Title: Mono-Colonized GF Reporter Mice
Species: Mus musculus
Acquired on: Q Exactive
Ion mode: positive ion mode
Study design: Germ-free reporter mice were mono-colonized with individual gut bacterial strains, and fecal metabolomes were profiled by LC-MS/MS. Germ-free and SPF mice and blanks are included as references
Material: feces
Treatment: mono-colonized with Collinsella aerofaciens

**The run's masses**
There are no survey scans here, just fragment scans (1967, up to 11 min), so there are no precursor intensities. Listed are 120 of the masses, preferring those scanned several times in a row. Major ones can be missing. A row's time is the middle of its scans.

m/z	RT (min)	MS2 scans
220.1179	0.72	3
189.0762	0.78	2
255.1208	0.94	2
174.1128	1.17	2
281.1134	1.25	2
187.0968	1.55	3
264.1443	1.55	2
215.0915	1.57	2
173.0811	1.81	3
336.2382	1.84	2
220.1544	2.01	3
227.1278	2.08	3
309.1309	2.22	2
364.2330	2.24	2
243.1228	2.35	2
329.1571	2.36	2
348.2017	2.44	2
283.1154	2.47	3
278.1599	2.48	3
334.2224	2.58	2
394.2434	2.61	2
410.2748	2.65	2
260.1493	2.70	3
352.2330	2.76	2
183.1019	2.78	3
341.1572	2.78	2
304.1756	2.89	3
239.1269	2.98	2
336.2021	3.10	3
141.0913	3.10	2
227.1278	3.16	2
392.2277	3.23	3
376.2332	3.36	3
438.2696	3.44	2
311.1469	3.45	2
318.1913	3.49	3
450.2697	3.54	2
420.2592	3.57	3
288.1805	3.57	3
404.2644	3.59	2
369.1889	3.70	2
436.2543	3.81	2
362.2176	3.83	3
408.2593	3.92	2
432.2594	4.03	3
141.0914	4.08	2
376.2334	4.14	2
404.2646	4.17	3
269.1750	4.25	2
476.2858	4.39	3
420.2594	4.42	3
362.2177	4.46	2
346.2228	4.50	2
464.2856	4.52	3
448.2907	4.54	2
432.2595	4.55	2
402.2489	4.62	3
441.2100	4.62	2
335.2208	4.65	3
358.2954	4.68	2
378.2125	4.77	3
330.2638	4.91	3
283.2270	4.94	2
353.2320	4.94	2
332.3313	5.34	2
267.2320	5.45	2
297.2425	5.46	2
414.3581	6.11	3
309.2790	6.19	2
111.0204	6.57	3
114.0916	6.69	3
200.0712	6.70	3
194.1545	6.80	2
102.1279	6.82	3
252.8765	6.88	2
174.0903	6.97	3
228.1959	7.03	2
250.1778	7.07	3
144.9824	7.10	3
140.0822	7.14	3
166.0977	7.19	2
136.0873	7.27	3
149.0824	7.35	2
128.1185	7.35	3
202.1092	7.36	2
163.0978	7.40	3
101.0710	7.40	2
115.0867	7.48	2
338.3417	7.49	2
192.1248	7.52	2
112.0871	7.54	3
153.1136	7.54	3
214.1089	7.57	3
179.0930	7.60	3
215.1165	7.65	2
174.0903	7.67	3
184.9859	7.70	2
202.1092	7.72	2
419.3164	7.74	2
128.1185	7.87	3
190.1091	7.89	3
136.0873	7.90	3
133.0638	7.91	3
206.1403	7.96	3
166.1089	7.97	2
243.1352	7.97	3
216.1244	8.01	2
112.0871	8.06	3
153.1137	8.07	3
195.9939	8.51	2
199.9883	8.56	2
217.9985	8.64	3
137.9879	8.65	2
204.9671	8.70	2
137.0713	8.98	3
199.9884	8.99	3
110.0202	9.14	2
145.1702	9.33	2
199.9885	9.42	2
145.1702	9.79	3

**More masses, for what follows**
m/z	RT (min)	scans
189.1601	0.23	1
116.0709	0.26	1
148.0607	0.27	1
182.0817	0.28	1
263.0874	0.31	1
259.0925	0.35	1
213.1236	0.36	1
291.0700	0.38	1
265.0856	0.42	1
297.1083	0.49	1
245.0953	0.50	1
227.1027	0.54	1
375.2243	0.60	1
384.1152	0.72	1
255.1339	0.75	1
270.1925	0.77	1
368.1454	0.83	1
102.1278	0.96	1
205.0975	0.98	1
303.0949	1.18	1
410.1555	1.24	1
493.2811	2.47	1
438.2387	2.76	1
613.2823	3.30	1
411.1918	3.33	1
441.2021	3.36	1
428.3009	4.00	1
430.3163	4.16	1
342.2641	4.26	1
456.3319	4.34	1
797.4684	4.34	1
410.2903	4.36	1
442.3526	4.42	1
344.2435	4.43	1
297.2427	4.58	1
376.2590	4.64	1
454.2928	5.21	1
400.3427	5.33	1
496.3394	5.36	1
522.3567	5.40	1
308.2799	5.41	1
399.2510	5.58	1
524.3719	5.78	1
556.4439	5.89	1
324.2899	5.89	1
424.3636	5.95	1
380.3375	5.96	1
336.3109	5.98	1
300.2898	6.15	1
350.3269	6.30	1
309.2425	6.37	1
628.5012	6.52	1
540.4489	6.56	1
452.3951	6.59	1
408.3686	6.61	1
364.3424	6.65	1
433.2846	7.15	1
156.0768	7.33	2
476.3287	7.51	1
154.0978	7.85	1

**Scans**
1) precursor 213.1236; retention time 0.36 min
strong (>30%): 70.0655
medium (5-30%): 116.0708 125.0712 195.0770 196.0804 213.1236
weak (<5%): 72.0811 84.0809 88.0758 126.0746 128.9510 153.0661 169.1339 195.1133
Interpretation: [M+H]+ of C10H16N2O3; probably Pro-Pro, O=C(O)C1CCCN1C(=O)C1CCCN1 or a near isomer. Class: Carboxylic acids and derivatives.
Peak assignments:
- 213.1236 = C10H17N2O3+ (precursor)
- 195.1133 = C10H15N2O2+ loss of H2O
- 125.0712 = C6H9N2O+ loss of C4H8O2
- 116.0708 = C5H10NO2+ loss of C5H7NO
- 70.0655 = C4H8N+

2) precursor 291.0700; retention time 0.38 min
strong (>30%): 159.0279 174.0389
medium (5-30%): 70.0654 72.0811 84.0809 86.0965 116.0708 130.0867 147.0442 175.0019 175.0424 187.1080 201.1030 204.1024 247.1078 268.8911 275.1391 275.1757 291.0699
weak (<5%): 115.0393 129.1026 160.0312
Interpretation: [M+Na]+ of C10H12N4O5; a weak lead is Inosine, O=c1nc[nH]c2c1ncn2C1OC(CO)C(O)C1O or something close to it.
Ranked candidates for C10H12N4O5 [M+Na]+:
- Inosine, O=c1nc[nH]c2c1ncn2C1OC(CO)C(O)C1O, p=0.35
- something else, p=0.65
Peak assignments:
- 291.0699 = C10H12N4NaO5+ (precursor)
- 174.0389 = C4H6N4O4+•
- 159.0279 = C5H4N4NaO+
- 116.0708 = C5H10NO2+
- 115.0393 = C5H7O3+
- 84.0809 = C5H10N+
- 72.0811 = C4H10N+
- 70.0654 = C4H8N+

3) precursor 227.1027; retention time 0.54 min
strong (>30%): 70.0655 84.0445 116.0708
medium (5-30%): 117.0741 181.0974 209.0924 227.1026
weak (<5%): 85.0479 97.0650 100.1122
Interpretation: Level 2: PyroGlu-Pro | C10H14N2O4 | [M+H]+ | O=C1CCC(C(=O)N2CCCC2C(=O)O)N1. Compound class: Carboxylic acids and derivatives.
Peak assignments:
- 227.1026 = C10H15N2O4+ (precursor)
- 209.0924 = C10H13N2O3+ loss of H2O
- 181.0974 = C9H13N2O2+ loss of CH2O2
- 116.0708 = C5H10NO2+
- 84.0445 = C4H6NO+
- 70.0655 = C4H8N+ pyrrolinium (proline/pyrrolidine immonium)

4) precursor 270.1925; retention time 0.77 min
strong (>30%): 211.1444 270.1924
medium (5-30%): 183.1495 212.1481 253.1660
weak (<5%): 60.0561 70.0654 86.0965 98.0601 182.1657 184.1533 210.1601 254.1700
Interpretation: [M+H]+ of C12H23N5O2; a weak lead is cyclo(L-Leu-Arg), CC(C)CC1NC(=O)C(CCCNC(=N)N)NC1=O or something close to it.
Ranked candidates for C12H23N5O2 [M+H]+:
- cyclo(L-Leu-Arg), CC(C)CC1NC(=O)C(CCCNC(=N)N)NC1=O, p=0.36
- CCC(C)C1NC(=O)C(CCCNC(=N)N)NC1=O (in silico), p=0.08
- something else, p=0.56
Peak assignments:
- 270.1924 = C12H24N5O2+ (precursor)
- 253.1660 = C12H21N4O2+ loss of NH3
- 211.1444 = C11H19N2O2+ loss of CH5N3
- 183.1495 = C10H19N2O+ loss of C2H5N3O
- 98.0601 = C5H8NO+

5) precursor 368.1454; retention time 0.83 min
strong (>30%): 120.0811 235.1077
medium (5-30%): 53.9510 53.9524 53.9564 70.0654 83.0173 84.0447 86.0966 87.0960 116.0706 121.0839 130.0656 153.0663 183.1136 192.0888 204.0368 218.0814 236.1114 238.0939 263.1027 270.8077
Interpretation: [M+H]+ of C16H21N3O7; a weak lead is Asp-Phe-Ser, NC(CC(=O)O)C(=O)NC(Cc1ccccc1)C(=O)NC(CO)C(=O)O or something close to it. Class: Polypeptides.
Ranked candidates for C16H21N3O7 [M+H]+:
- Asp-Phe-Ser, NC(CC(=O)O)C(=O)NC(Cc1ccccc1)C(=O)NC(CO)C(=O)O, p=0.43
- Phe-Asp-Ser, NC(Cc1ccccc1)C(=O)NC(CC(=O)O)C(=O)NC(CO)C(=O)O, p=0.05
- something else, p=0.52
Peak assignments:
- 263.1027 = C13H15N2O4+
- 238.0939 = C11H14N2O4+•
- 235.1077 = C12H15N2O3+
- 218.0814 = C12H12NO3+
- 192.0888 = C10H12N2O2+•
- 183.1136 = C9H15N2O2+
- 153.0663 = C7H9N2O2+
- 130.0656 = C9H8N+
- 120.0811 = C8H10N+
- 116.0706 = C5H10NO2+
- 86.0966 = C5H12N+
- 84.0447 = C4H6NO+
- 70.0654 = C4H8N+

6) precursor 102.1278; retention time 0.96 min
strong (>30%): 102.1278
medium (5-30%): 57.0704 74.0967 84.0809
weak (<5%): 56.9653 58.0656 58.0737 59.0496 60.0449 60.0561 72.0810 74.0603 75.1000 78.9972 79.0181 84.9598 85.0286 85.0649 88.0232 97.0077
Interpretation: Tentatively Triethylamine, CCN(CC)CC (C6H15N, [M+H]+). Class: Organonitrogen compounds.
Ranked candidates for C6H15N [M+H]+:
- Triethylamine, CCN(CC)CC, p=0.70
- N,N-dimethylbutylamine, CCCCN(C)C, p=0.03
- something else, p=0.27
Peak assignments:
- 102.1278 = C6H16N+ (precursor)
- 74.0967 = C4H12N+ loss of C2H4
- 72.0810 = C4H10N+ loss of C2H6
- 58.0656 = C3H8N+ loss of C3H8
- 57.0704 = C4H9+ loss of C2H7N

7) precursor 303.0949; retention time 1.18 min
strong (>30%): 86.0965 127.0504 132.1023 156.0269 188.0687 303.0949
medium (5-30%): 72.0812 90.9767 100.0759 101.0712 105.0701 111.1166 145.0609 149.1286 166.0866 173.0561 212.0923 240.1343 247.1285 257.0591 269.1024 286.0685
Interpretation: [M+Na]+ of C13H16N2O5; a weak lead is Asp-Phe, NC(CC(=O)O)C(=O)NC(Cc1ccccc1)C(=O)O or something close to it.
Peak assignments:
- 303.0949 = C13H16N2NaO5+ (precursor)
- 286.0685 = C13H13NNaO5+ loss of NH3
- 212.0923 = C10H14NO4+ loss of C3H2NNaO
- 188.0687 = C9H11NNaO2+
- 173.0561 = C6H9N2O4+
- 166.0866 = C9H12NO2+
- 156.0269 = C4H7NNaO4+
- 145.0609 = C5H9N2O3+
- 127.0504 = C5H7N2O2+
- 105.0701 = C8H9+
- 101.0712 = C4H9N2O+
- 100.0759 = C5H10NO+
- 86.0965 = C5H12N+
- 72.0812 = C4H10N+

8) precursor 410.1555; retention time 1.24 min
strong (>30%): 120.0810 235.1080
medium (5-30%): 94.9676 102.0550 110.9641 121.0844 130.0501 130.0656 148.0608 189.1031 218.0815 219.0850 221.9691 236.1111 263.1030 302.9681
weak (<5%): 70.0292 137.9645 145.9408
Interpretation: [M+H]+ of C18H23N3O8; a weak lead is Asp-Phe-Glu, NC(CC(=O)O)C(=O)NC(Cc1ccccc1)C(=O)NC(CCC(=O)O)C(=O)O or something close to it.
Peak assignments:
- 263.1030 = C13H15N2O4+
- 235.1080 = C12H15N2O3+
- 218.0815 = C12H12NO3+
- 189.1031 = C11H13N2O+
- 148.0608 = C5H10NO4+
- 130.0656 = C9H8N+
- 130.0501 = C5H8NO3+
- 120.0810 = C8H10N+
- 102.0550 = C4H8NO2+
- 70.0292 = C3H4NO+

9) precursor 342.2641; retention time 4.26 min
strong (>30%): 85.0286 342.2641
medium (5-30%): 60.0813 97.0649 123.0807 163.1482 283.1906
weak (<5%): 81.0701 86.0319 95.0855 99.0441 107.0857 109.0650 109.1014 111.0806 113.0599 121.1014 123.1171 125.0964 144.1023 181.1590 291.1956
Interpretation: Level 3: CAR 12:1 | C19H35NO4 | [M+H]+. Double-bond position and branching are not determined.
Peak assignments:
- 342.2641 = C19H36NO4+ (precursor)
- 283.1906 = C16H27O4+ loss of C3H9N
- 163.1482 = C12H19+
- 113.0599 = C6H9O2+
- 111.0806 = C7H11O+
- 109.0650 = C7H9O+
- 107.0857 = C8H11+
- 99.0441 = C5H7O2+
- 97.0649 = C6H9O+
- 85.0286 = C4H5O2+
- 60.0813 = C3H10N+

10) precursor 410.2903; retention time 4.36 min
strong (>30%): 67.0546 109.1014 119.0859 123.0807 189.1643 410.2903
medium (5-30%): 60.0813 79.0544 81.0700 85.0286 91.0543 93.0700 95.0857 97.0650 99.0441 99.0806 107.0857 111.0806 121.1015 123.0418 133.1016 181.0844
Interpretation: Lipid: CAR 16:3;O (C23H39NO5, [M+H]+).
Peak assignments:
- 410.2903 = C23H40NO5+ (precursor)
- 189.1643 = C14H21+
- 133.1016 = C10H13+
- 119.0859 = C9H11+
- 111.0806 = C7H11O+
- 109.1014 = C8H13+
- 107.0857 = C8H11+
- 99.0806 = C6H11O+
- 99.0441 = C5H7O2+
- 97.0650 = C6H9O+
- 95.0857 = C7H11+
- 93.0700 = C7H9+
- 91.0543 = C7H7+
- 85.0286 = C4H5O2+
- 81.0700 = C6H9+
- 79.0544 = C6H7+
- 67.0546 = C5H7+
- 60.0813 = C3H10N+

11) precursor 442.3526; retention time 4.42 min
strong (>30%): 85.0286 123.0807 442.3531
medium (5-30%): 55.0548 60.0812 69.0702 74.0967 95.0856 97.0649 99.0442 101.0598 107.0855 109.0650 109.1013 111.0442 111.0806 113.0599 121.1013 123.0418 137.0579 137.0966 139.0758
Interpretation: [M+H]+ of CAR 18:1;O, C25H47NO5 (rule-based lipid annotation). Only the carbons, unsaturation and extra oxygens of the chain are known.
Peak assignments:
- 442.3531 = C25H48NO5+ (precursor)
- 139.0758 = C8H11O2+
- 113.0599 = C6H9O2+
- 111.0806 = C7H11O+
- 111.0442 = C6H7O2+
- 109.1013 = C8H13+
- 109.0650 = C7H9O+
- 107.0855 = C8H11+
- 101.0598 = C5H9O2+
- 99.0442 = C5H7O2+
- 97.0649 = C6H9O+
- 95.0856 = C7H11+
- 85.0286 = C4H5O2+
- 74.0967 = C4H12N+
- 69.0702 = C5H9+
- 60.0812 = C3H10N+
- 55.0548 = C4H7+

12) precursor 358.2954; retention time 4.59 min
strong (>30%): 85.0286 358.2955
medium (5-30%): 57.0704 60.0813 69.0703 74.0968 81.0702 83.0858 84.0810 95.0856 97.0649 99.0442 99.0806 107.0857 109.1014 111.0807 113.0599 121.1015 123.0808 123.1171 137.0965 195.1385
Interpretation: Lipid: CAR 13:0 (C20H39NO4, [M+H]+). Branching and the place of the chain on the backbone are not determined.
Peak assignments:
- 358.2955 = C20H40NO4+ (precursor)
- 195.1385 = C12H19O2+
- 123.1171 = C9H15+
- 113.0599 = C6H9O2+
- 111.0807 = C7H11O+
- 109.1014 = C8H13+
- 107.0857 = C8H11+
- 99.0806 = C6H11O+
- 99.0442 = C5H7O2+
- 97.0649 = C6H9O+
- 95.0856 = C7H11+
- 85.0286 = C4H5O2+
- 84.0810 = C5H10N+
- 83.0858 = C6H11+
- 81.0702 = C6H9+
- 74.0968 = C4H12N+
- 69.0703 = C5H9+
- 60.0813 = C3H10N+
- 57.0704 = C4H9+

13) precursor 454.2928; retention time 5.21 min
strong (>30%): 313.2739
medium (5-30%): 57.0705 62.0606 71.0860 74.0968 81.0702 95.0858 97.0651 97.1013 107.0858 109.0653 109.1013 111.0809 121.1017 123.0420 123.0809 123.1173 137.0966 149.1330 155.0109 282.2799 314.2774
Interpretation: Fragments are those of a lysophosphatidylethanolamine. Mass fits LPE 16:0, C21H44NO7P, as [M+H]+.
Peak assignments:
- 313.2739 = C19H37O3+
- 282.2799 = C18H36NO+
- 155.0109 = C3H8O5P+
- 149.1330 = C11H17+
- 123.1173 = C9H15+
- 111.0809 = C7H11O+
- 109.1013 = C8H13+
- 109.0653 = C7H9O+
- 107.0858 = C8H11+
- 97.1013 = C7H13+
- 97.0651 = C6H9O+
- 95.0858 = C7H11+
- 81.0702 = C6H9+
- 74.0968 = C4H12N+
- 71.0860 = C5H11+
- 62.0606 = C2H8NO+
- 57.0705 = C4H9+

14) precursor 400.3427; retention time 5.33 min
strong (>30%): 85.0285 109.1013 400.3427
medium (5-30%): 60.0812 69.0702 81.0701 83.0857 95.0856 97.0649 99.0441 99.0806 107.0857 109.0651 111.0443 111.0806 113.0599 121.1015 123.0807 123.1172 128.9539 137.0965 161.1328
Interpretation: Fragments are those of a acylcarnitine. Mass fits CAR 16:0, C23H45NO4, as [M+H]+.
Peak assignments:
- 400.3427 = C23H46NO4+ (precursor)
- 161.1328 = C12H17+
- 123.1172 = C9H15+
- 113.0599 = C6H9O2+
- 111.0806 = C7H11O+
- 111.0443 = C6H7O2+
- 109.1013 = C8H13+
- 109.0651 = C7H9O+
- 107.0857 = C8H11+
- 99.0806 = C6H11O+
- 99.0441 = C5H7O2+
- 97.0649 = C6H9O+
- 95.0856 = C7H11+
- 85.0285 = C4H5O2+
- 83.0857 = C6H11+
- 81.0701 = C6H9+
- 69.0702 = C5H9+
- 60.0812 = C3H10N+

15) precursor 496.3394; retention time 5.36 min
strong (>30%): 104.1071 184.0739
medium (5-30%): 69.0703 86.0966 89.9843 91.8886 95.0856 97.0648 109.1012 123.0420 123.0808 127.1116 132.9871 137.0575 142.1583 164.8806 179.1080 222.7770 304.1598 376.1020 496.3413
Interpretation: LPC 16:0, C24H50NO7P, [M+H]+; lysophosphatidylcholine by its class-specific fragments. Branching and the place of the chain on the backbone are not determined.
Peak assignments:
- 496.3413 = C24H51NO7P+ (precursor)
- 184.0739 = C5H15NO4P+
- 142.1583 = C9H20N+
- 127.1116 = C8H15O+
- 109.1012 = C8H13+
- 104.1071 = C5H14NO+
- 97.0648 = C6H9O+
- 95.0856 = C7H11+
- 86.0966 = C5H12N+
- 69.0703 = C5H9+

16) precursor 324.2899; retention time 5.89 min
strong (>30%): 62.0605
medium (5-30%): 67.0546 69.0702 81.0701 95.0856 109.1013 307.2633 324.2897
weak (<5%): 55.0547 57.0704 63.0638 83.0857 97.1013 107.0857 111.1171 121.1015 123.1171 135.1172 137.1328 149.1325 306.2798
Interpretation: [M+H]+ of NAE 18:2, C20H37NO2.
Peak assignments:
- 324.2897 = C20H38NO2+ (precursor)
- 307.2633 = C20H35O2+ loss of NH3
- 123.1171 = C9H15+
- 109.1013 = C8H13+
- 95.0856 = C7H11+
- 81.0701 = C6H9+
- 69.0702 = C5H9+
- 67.0546 = C5H7+
- 62.0605 = C2H8NO+

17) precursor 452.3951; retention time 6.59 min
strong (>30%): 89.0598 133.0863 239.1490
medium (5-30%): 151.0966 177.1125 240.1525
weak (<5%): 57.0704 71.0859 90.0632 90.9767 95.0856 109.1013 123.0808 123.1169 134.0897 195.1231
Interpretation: [M+NH4]+ of C24H50O6; probably CCCCCCCCCCCCCCOCCOCCOCCOCCOCCO or a near isomer.
Peak assignments:
- 239.1490 = C10H23O6+
- 195.1231 = C8H19O5+
- 151.0966 = C6H15O4+
- 109.1013 = C8H13+

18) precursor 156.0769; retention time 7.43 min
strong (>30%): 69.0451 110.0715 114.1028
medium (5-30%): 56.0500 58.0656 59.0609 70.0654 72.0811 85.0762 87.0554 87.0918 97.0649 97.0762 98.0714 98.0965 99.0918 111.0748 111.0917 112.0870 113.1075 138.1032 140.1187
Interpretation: Tentatively histidine, NC(Cc1c[nH]cn1)C(=O)O (C6H9N3O2, [M+H]+).
Ranked candidates for C6H9N3O2 [M+H]+:
- histidine, NC(Cc1c[nH]cn1)C(=O)O, p=0.63
- something else, p=0.37
Peak assignments:
- 112.0870 = C5H10N3+ loss of CO2
- 110.0715 = C5H8N3+ loss of CH2O2
- 98.0714 = C4H8N3+ loss of C2H2O2
- 97.0762 = C5H9N2+ loss of CHNO2
- 87.0554 = C3H7N2O+ loss of C3H3NO
- 85.0762 = C4H9N2+ loss of C2HNO2
- 72.0811 = C4H10N+ loss of C2N2O2
- 70.0654 = C4H8N+ loss of C2H2N2O2
- 69.0451 = C3H5N2+ loss of C3H5NO2
- 59.0609 = C2H7N2+ loss of C4H3NO2
- 58.0656 = C3H8N+ loss of C3H2N2O2
- 56.0500 = C3H6N+

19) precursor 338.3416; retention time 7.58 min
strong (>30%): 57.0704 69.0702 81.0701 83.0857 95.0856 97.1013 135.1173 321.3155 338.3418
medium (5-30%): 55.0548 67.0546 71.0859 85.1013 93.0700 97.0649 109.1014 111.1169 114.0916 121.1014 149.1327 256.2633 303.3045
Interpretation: Lipid FA 22:1 amide (C22H43NO, [M+H]+), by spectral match.
Peak assignments:
- 338.3418 = C22H44NO+ (precursor)
- 321.3155 = C22H41O+ loss of NH3
- 303.3045 = C22H39+ loss of H2O + NH3
- 149.1327 = C11H17+
- 135.1173 = C10H15+
- 114.0916 = C6H12NO+
- 111.1169 = C8H15+
- 109.1014 = C8H13+
- 97.1013 = C7H13+
- 97.0649 = C6H9O+
- 95.0856 = C7H11+
- 93.0700 = C7H9+
- 85.1013 = C6H13+
- 83.0857 = C6H11+
- 81.0701 = C6H9+
- 71.0859 = C5H11+
- 69.0702 = C5H9+
- 67.0546 = C5H7+
- 57.0704 = C4H9+
- 55.0548 = C4H7+

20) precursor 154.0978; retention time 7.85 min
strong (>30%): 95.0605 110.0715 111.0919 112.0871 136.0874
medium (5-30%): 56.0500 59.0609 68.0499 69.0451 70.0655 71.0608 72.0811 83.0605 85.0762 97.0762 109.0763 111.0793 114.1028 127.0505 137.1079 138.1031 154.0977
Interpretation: Tentatively N-Acetylhistamine, CC(=O)NCCc1c[nH]cn1 (C7H11N3O, [M+H]+).
Ranked candidates for C7H11N3O [M+H]+:
- N-Acetylhistamine, CC(=O)NCCc1c[nH]cn1, p=0.58
- something else, p=0.42
Peak assignments:
- 154.0977 = C7H12N3O+ (precursor)
- 136.0874 = C7H10N3+ loss of H2O
- 112.0871 = C5H10N3+ loss of C2H2O
- 111.0919 = C6H11N2+ loss of HNCO
- 110.0715 = C5H8N3+ loss of C2H4O
- 109.0763 = C6H9N2+ loss of CH3NO
- 97.0762 = C5H9N2+ loss of C2H3NO
- 95.0605 = C5H7N2+ loss of C2H5NO
- 85.0762 = C4H9N2+ loss of C3H3NO
- 83.0605 = C4H7N2+ loss of C3H5NO
- 72.0811 = C4H10N+ loss of C3H2N2O
- 71.0608 = C3H7N2+ loss of C4H5NO
- 70.0655 = C4H8N+ loss of C3H4N2O
- 69.0451 = C3H5N2+ loss of C4H7NO
- 68.0499 = C4H6N+ loss of C3H6N2O
- 59.0609 = C2H7N2+ loss of C5H5NO
- 56.0500 = C3H6N+ loss of C4H6N2O

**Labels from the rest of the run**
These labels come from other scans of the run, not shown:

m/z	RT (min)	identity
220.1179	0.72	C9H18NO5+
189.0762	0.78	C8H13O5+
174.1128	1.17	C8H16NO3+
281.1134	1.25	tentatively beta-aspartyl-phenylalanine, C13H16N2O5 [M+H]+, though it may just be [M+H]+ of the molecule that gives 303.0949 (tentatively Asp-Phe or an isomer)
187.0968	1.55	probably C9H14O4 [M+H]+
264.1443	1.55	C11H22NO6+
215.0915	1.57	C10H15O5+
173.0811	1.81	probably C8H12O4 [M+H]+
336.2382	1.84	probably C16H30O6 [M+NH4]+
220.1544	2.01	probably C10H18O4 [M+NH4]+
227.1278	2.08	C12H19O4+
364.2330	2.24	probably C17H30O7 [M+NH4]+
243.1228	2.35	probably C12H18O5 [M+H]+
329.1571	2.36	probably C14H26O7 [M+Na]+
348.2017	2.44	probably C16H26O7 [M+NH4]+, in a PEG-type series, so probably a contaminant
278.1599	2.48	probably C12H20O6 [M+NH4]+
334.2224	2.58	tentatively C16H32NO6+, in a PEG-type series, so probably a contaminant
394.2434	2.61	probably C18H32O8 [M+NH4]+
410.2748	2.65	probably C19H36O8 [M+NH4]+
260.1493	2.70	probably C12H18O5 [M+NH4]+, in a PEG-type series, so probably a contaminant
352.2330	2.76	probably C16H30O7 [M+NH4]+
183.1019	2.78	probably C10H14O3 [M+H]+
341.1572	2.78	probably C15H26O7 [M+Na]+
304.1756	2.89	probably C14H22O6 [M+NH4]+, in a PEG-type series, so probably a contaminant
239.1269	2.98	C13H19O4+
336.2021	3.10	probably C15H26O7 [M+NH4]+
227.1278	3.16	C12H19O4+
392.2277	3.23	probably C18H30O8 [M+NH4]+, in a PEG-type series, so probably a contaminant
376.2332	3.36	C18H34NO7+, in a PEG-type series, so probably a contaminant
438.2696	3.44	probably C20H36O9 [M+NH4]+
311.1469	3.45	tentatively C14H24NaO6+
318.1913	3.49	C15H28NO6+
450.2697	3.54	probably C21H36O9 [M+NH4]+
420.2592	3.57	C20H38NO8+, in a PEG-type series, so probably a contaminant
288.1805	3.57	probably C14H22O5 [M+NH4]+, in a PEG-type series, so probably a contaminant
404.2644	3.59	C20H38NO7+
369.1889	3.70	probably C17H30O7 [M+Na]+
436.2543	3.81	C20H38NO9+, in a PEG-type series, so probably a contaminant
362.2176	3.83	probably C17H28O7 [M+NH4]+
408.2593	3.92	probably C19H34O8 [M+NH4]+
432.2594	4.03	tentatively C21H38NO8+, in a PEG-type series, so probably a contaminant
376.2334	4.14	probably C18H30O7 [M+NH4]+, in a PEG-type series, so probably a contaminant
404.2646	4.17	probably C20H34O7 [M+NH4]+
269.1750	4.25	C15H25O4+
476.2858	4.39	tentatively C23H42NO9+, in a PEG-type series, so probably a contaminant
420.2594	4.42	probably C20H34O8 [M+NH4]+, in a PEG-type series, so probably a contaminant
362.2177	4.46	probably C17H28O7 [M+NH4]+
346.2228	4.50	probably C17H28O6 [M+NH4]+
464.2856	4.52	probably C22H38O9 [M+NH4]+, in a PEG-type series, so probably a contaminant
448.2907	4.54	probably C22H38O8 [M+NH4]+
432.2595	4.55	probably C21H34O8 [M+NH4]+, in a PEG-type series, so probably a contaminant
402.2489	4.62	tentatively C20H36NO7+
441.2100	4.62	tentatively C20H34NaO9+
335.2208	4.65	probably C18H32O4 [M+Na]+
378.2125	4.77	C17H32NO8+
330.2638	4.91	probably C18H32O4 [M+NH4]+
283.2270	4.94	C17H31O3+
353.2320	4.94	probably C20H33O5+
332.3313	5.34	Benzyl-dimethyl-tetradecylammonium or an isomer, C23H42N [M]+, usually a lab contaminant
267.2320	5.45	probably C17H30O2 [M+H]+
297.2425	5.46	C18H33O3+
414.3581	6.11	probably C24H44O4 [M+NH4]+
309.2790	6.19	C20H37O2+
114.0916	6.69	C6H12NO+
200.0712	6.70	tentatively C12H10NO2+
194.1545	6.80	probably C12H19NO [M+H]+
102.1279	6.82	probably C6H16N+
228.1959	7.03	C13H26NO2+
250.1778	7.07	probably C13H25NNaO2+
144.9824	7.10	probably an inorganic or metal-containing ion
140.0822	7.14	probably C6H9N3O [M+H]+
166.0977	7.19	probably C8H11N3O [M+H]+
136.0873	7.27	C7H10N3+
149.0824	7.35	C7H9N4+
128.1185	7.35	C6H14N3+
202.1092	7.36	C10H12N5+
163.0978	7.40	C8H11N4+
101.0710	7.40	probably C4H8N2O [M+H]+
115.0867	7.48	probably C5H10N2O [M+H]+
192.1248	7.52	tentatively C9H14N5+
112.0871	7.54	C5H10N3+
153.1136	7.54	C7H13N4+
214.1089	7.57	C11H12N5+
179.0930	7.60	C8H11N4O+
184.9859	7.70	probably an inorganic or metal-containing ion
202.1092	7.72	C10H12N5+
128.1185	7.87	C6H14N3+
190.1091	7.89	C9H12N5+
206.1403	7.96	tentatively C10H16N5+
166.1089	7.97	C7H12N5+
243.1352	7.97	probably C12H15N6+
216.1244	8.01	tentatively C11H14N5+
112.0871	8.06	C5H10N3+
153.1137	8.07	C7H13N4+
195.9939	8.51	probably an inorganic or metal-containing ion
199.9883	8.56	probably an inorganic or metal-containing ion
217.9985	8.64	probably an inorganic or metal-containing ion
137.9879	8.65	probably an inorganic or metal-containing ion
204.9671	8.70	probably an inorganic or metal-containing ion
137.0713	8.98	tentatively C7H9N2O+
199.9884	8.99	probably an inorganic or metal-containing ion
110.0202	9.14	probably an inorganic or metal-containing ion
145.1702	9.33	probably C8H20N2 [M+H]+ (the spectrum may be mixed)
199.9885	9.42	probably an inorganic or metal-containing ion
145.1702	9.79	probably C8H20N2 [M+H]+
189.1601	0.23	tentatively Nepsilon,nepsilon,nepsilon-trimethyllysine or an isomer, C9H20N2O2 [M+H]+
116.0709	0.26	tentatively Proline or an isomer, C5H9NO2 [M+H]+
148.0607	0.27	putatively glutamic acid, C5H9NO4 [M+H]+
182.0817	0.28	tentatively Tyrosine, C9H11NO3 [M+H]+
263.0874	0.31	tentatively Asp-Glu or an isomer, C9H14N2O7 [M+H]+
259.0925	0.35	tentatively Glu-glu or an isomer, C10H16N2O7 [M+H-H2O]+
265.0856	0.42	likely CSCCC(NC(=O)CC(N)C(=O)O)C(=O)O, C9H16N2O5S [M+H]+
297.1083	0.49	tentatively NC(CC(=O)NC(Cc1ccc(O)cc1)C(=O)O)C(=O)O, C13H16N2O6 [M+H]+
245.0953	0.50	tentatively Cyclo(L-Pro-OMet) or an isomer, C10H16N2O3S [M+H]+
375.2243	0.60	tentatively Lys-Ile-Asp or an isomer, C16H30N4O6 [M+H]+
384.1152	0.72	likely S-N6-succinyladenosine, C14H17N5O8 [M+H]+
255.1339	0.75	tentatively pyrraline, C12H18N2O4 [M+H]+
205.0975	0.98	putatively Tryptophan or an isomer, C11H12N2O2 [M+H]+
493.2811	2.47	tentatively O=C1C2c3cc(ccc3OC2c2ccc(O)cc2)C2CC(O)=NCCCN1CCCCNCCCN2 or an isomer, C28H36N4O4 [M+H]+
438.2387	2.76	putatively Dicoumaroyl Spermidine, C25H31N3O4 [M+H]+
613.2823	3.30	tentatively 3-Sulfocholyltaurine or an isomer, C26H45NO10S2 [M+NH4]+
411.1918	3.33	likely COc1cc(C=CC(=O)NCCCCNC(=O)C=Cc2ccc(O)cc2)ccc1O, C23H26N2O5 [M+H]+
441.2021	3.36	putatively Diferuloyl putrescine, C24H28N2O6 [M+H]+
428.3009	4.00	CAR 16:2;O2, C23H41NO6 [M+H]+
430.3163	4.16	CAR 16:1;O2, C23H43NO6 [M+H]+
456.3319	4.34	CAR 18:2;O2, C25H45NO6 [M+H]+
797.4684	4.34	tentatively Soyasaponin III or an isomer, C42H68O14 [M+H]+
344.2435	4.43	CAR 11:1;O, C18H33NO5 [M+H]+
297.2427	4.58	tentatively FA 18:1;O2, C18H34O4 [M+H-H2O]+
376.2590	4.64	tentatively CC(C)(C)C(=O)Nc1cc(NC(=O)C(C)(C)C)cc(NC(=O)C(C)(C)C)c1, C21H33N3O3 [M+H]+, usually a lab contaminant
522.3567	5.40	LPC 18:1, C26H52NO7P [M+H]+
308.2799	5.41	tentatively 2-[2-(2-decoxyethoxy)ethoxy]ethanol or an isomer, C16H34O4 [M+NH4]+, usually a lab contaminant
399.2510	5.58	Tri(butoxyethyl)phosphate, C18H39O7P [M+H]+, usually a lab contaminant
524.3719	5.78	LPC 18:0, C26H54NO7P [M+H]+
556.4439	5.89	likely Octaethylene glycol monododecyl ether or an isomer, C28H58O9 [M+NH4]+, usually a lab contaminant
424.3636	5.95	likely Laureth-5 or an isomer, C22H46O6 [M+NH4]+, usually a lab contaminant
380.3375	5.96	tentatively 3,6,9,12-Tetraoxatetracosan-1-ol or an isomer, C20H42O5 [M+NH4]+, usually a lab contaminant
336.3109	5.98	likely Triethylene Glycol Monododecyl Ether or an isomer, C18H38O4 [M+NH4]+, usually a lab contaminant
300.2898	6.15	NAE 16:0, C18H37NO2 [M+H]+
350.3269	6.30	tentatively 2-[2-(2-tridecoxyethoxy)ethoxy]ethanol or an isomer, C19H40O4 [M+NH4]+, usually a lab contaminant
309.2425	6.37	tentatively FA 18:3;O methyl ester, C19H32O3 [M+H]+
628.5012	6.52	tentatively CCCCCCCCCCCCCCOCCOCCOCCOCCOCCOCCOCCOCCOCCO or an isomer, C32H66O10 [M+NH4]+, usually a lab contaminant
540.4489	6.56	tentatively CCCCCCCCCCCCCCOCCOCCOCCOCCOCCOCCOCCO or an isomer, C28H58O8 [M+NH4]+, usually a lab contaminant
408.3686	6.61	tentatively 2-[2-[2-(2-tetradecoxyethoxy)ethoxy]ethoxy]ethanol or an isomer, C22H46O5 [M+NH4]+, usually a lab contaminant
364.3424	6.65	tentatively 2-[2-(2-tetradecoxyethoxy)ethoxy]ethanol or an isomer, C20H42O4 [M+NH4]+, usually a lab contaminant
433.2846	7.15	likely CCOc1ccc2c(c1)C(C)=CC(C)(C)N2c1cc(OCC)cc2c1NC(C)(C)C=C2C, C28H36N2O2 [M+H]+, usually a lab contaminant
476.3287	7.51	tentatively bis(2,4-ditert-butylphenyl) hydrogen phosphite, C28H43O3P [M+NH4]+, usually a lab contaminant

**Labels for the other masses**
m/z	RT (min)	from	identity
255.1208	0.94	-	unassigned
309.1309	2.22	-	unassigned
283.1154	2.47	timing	probably [M+Na]+ of the molecule that gives 278.1599 (C12H20O6)
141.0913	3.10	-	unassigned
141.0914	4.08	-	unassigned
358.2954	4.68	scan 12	CAR 13:0, C20H39NO4 [M+H]+
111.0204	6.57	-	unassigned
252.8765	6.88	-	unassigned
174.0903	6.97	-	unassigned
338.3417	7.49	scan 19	putatively FA 22:1 amide, C22H43NO [M+H]+, usually a lab contaminant
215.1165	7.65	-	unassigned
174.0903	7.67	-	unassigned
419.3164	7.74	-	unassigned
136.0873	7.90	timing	probably [M+H-H2O]+ of the molecule that gives 154.0978 (tentatively N-Acetylhistamine)
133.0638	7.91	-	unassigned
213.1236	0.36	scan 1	likely Pro-Pro or an isomer, C10H16N2O3 [M+H]+
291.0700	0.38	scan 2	tentatively Inosine or an isomer, C10H12N4O5 [M+Na]+
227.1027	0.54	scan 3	putatively PyroGlu-Pro, C10H14N2O4 [M+H]+
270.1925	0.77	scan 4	tentatively cyclo(L-Leu-Arg) or an isomer, C12H23N5O2 [M+H]+
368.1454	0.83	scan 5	tentatively Asp-Phe-Ser or an isomer, C16H21N3O7 [M+H]+
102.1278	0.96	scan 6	tentatively Triethylamine, C6H15N [M+H]+, usually a lab contaminant
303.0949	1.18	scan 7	tentatively Asp-Phe or an isomer, C13H16N2O5 [M+Na]+
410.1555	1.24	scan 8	tentatively Asp-Phe-Glu or an isomer, C18H23N3O8 [M+H]+
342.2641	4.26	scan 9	CAR 12:1, C19H35NO4 [M+H]+
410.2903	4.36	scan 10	CAR 16:3;O, C23H39NO5 [M+H]+
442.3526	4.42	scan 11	CAR 18:1;O, C25H47NO5 [M+H]+
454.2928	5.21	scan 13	LPE 16:0, C21H44NO7P [M+H]+
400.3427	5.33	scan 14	CAR 16:0, C23H45NO4 [M+H]+
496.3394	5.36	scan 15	LPC 16:0, C24H50NO7P [M+H]+
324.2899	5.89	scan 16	NAE 18:2, C20H37NO2 [M+H]+
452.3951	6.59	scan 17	likely CCCCCCCCCCCCCCOCCOCCOCCOCCOCCO or an isomer, C24H50O6 [M+NH4]+, usually a lab contaminant
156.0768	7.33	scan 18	tentatively histidine, C6H9N3O2 [M+H]+
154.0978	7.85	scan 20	tentatively N-Acetylhistamine, C7H11N3O [M+H]+

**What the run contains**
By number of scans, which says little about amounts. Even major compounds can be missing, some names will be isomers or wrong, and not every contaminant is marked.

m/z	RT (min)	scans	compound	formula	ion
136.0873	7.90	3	tentatively N-Acetylhistamine	C7H11N3O	probably [M+H-H2O]+
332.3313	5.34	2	Benzyl-dimethyl-tetradecylammonium or an isomer, usually a lab contaminant	C23H42N	[M]+
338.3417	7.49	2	putatively FA 22:1 amide, usually a lab contaminant	C22H43NO	[M+H]+
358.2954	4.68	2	CAR 13:0	C20H39NO4	[M+H]+
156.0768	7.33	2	tentatively histidine	C6H9N3O2	[M+H]+
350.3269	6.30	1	tentatively 2-[2-(2-tridecoxyethoxy)ethoxy]ethanol or an isomer, usually a lab contaminant	C19H40O4	[M+NH4]+
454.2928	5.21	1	LPE 16:0	C21H44NO7P	[M+H]+
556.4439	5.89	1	likely Octaethylene glycol monododecyl ether or an isomer, usually a lab contaminant	C28H58O9	[M+NH4]+
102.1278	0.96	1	tentatively Triethylamine, usually a lab contaminant	C6H15N	[M+H]+
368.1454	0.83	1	tentatively Asp-Phe-Ser or an isomer	C16H21N3O7	[M+H]+
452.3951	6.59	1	likely CCCCCCCCCCCCCCOCCOCCOCCOCCOCCO or an isomer, usually a lab contaminant	C24H50O6	[M+NH4]+
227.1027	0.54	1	putatively PyroGlu-Pro	C10H14N2O4	[M+H]+
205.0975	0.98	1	putatively Tryptophan or an isomer	C11H12N2O2	[M+H]+
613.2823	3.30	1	tentatively 3-Sulfocholyltaurine or an isomer	C26H45NO10S2	[M+NH4]+
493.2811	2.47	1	tentatively O=C1C2c3cc(ccc3OC2c2ccc(O)cc2)C2CC(O)=NCCCN1CCCCNCCCN2 or an isomer	C28H36N4O4	[M+H]+
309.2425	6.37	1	tentatively FA 18:3;O methyl ester	C19H32O3	[M+H]+
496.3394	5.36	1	LPC 16:0	C24H50NO7P	[M+H]+
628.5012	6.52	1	tentatively CCCCCCCCCCCCCCOCCOCCOCCOCCOCCOCCOCCOCCOCCO or an isomer, usually a lab contaminant	C32H66O10	[M+NH4]+
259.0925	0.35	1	tentatively Glu-glu or an isomer	C10H16N2O7	[M+H-H2O]+
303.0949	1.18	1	tentatively Asp-Phe or an isomer	C13H16N2O5	[M+Na]+
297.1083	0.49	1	tentatively NC(CC(=O)NC(Cc1ccc(O)cc1)C(=O)O)C(=O)O	C13H16N2O6	[M+H]+
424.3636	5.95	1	likely Laureth-5 or an isomer, usually a lab contaminant	C22H46O6	[M+NH4]+
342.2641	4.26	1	CAR 12:1	C19H35NO4	[M+H]+
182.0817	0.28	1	tentatively Tyrosine	C9H11NO3	[M+H]+
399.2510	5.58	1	Tri(butoxyethyl)phosphate, usually a lab contaminant	C18H39O7P	[M+H]+
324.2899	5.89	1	NAE 18:2	C20H37NO2	[M+H]+
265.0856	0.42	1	likely CSCCC(NC(=O)CC(N)C(=O)O)C(=O)O	C9H16N2O5S	[M+H]+
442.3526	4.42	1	CAR 18:1;O	C25H47NO5	[M+H]+
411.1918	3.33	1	likely COc1cc(C=CC(=O)NCCCCNC(=O)C=Cc2ccc(O)cc2)ccc1O	C23H26N2O5	[M+H]+
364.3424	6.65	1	tentatively 2-[2-(2-tetradecoxyethoxy)ethoxy]ethanol or an isomer, usually a lab contaminant	C20H42O4	[M+NH4]+
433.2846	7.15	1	likely CCOc1ccc2c(c1)C(C)=CC(C)(C)N2c1cc(OCC)cc2c1NC(C)(C)C=C2C, usually a lab contaminant	C28H36N2O2	[M+H]+
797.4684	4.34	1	tentatively Soyasaponin III or an isomer	C42H68O14	[M+H]+
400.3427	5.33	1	CAR 16:0	C23H45NO4	[M+H]+
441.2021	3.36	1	putatively Diferuloyl putrescine	C24H28N2O6	[M+H]+
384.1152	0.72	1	likely S-N6-succinyladenosine	C14H17N5O8	[M+H]+
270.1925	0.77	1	tentatively cyclo(L-Leu-Arg) or an isomer	C12H23N5O2	[M+H]+
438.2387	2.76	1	putatively Dicoumaroyl Spermidine	C25H31N3O4	[M+H]+
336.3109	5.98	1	likely Triethylene Glycol Monododecyl Ether or an isomer, usually a lab contaminant	C18H38O4	[M+NH4]+
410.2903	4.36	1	CAR 16:3;O	C23H39NO5	[M+H]+
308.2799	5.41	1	tentatively 2-[2-(2-decoxyethoxy)ethoxy]ethanol or an isomer, usually a lab contaminant	C16H34O4	[M+NH4]+
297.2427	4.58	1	tentatively FA 18:1;O2	C18H34O4	[M+H-H2O]+
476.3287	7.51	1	tentatively bis(2,4-ditert-butylphenyl) hydrogen phosphite, usually a lab contaminant	C28H43O3P	[M+NH4]+
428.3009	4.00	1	CAR 16:2;O2	C23H41NO6	[M+H]+
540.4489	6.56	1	tentatively CCCCCCCCCCCCCCOCCOCCOCCOCCOCCOCCOCCO or an isomer, usually a lab contaminant	C28H58O8	[M+NH4]+
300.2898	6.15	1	NAE 16:0	C18H37NO2	[M+H]+
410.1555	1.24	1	tentatively Asp-Phe-Glu or an isomer	C18H23N3O8	[M+H]+
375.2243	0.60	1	tentatively Lys-Ile-Asp or an isomer	C16H30N4O6	[M+H]+
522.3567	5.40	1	LPC 18:1	C26H52NO7P	[M+H]+
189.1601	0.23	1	tentatively Nepsilon,nepsilon,nepsilon-trimethyllysine or an isomer	C9H20N2O2	[M+H]+
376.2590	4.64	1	tentatively CC(C)(C)C(=O)Nc1cc(NC(=O)C(C)(C)C)cc(NC(=O)C(C)(C)C)c1, usually a lab contaminant	C21H33N3O3	[M+H]+
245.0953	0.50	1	tentatively Cyclo(L-Pro-OMet) or an isomer	C10H16N2O3S	[M+H]+
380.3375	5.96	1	tentatively 3,6,9,12-Tetraoxatetracosan-1-ol or an isomer, usually a lab contaminant	C20H42O5	[M+NH4]+
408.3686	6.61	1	tentatively 2-[2-[2-(2-tetradecoxyethoxy)ethoxy]ethoxy]ethanol or an isomer, usually a lab contaminant	C22H46O5	[M+NH4]+
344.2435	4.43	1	CAR 11:1;O	C18H33NO5	[M+H]+
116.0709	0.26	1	tentatively Proline or an isomer	C5H9NO2	[M+H]+
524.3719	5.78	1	LPC 18:0	C26H54NO7P	[M+H]+
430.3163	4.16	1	CAR 16:1;O2	C23H43NO6	[M+H]+
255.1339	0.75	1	tentatively pyrraline	C12H18N2O4	[M+H]+
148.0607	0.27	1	putatively glutamic acid	C5H9NO4	[M+H]+
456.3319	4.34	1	CAR 18:2;O2	C25H45NO6	[M+H]+
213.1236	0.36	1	likely Pro-Pro or an isomer	C10H16N2O3	[M+H]+
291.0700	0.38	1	tentatively Inosine or an isomer	C10H12N4O5	[M+Na]+
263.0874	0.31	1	tentatively Asp-Glu or an isomer	C9H14N2O7	[M+H]+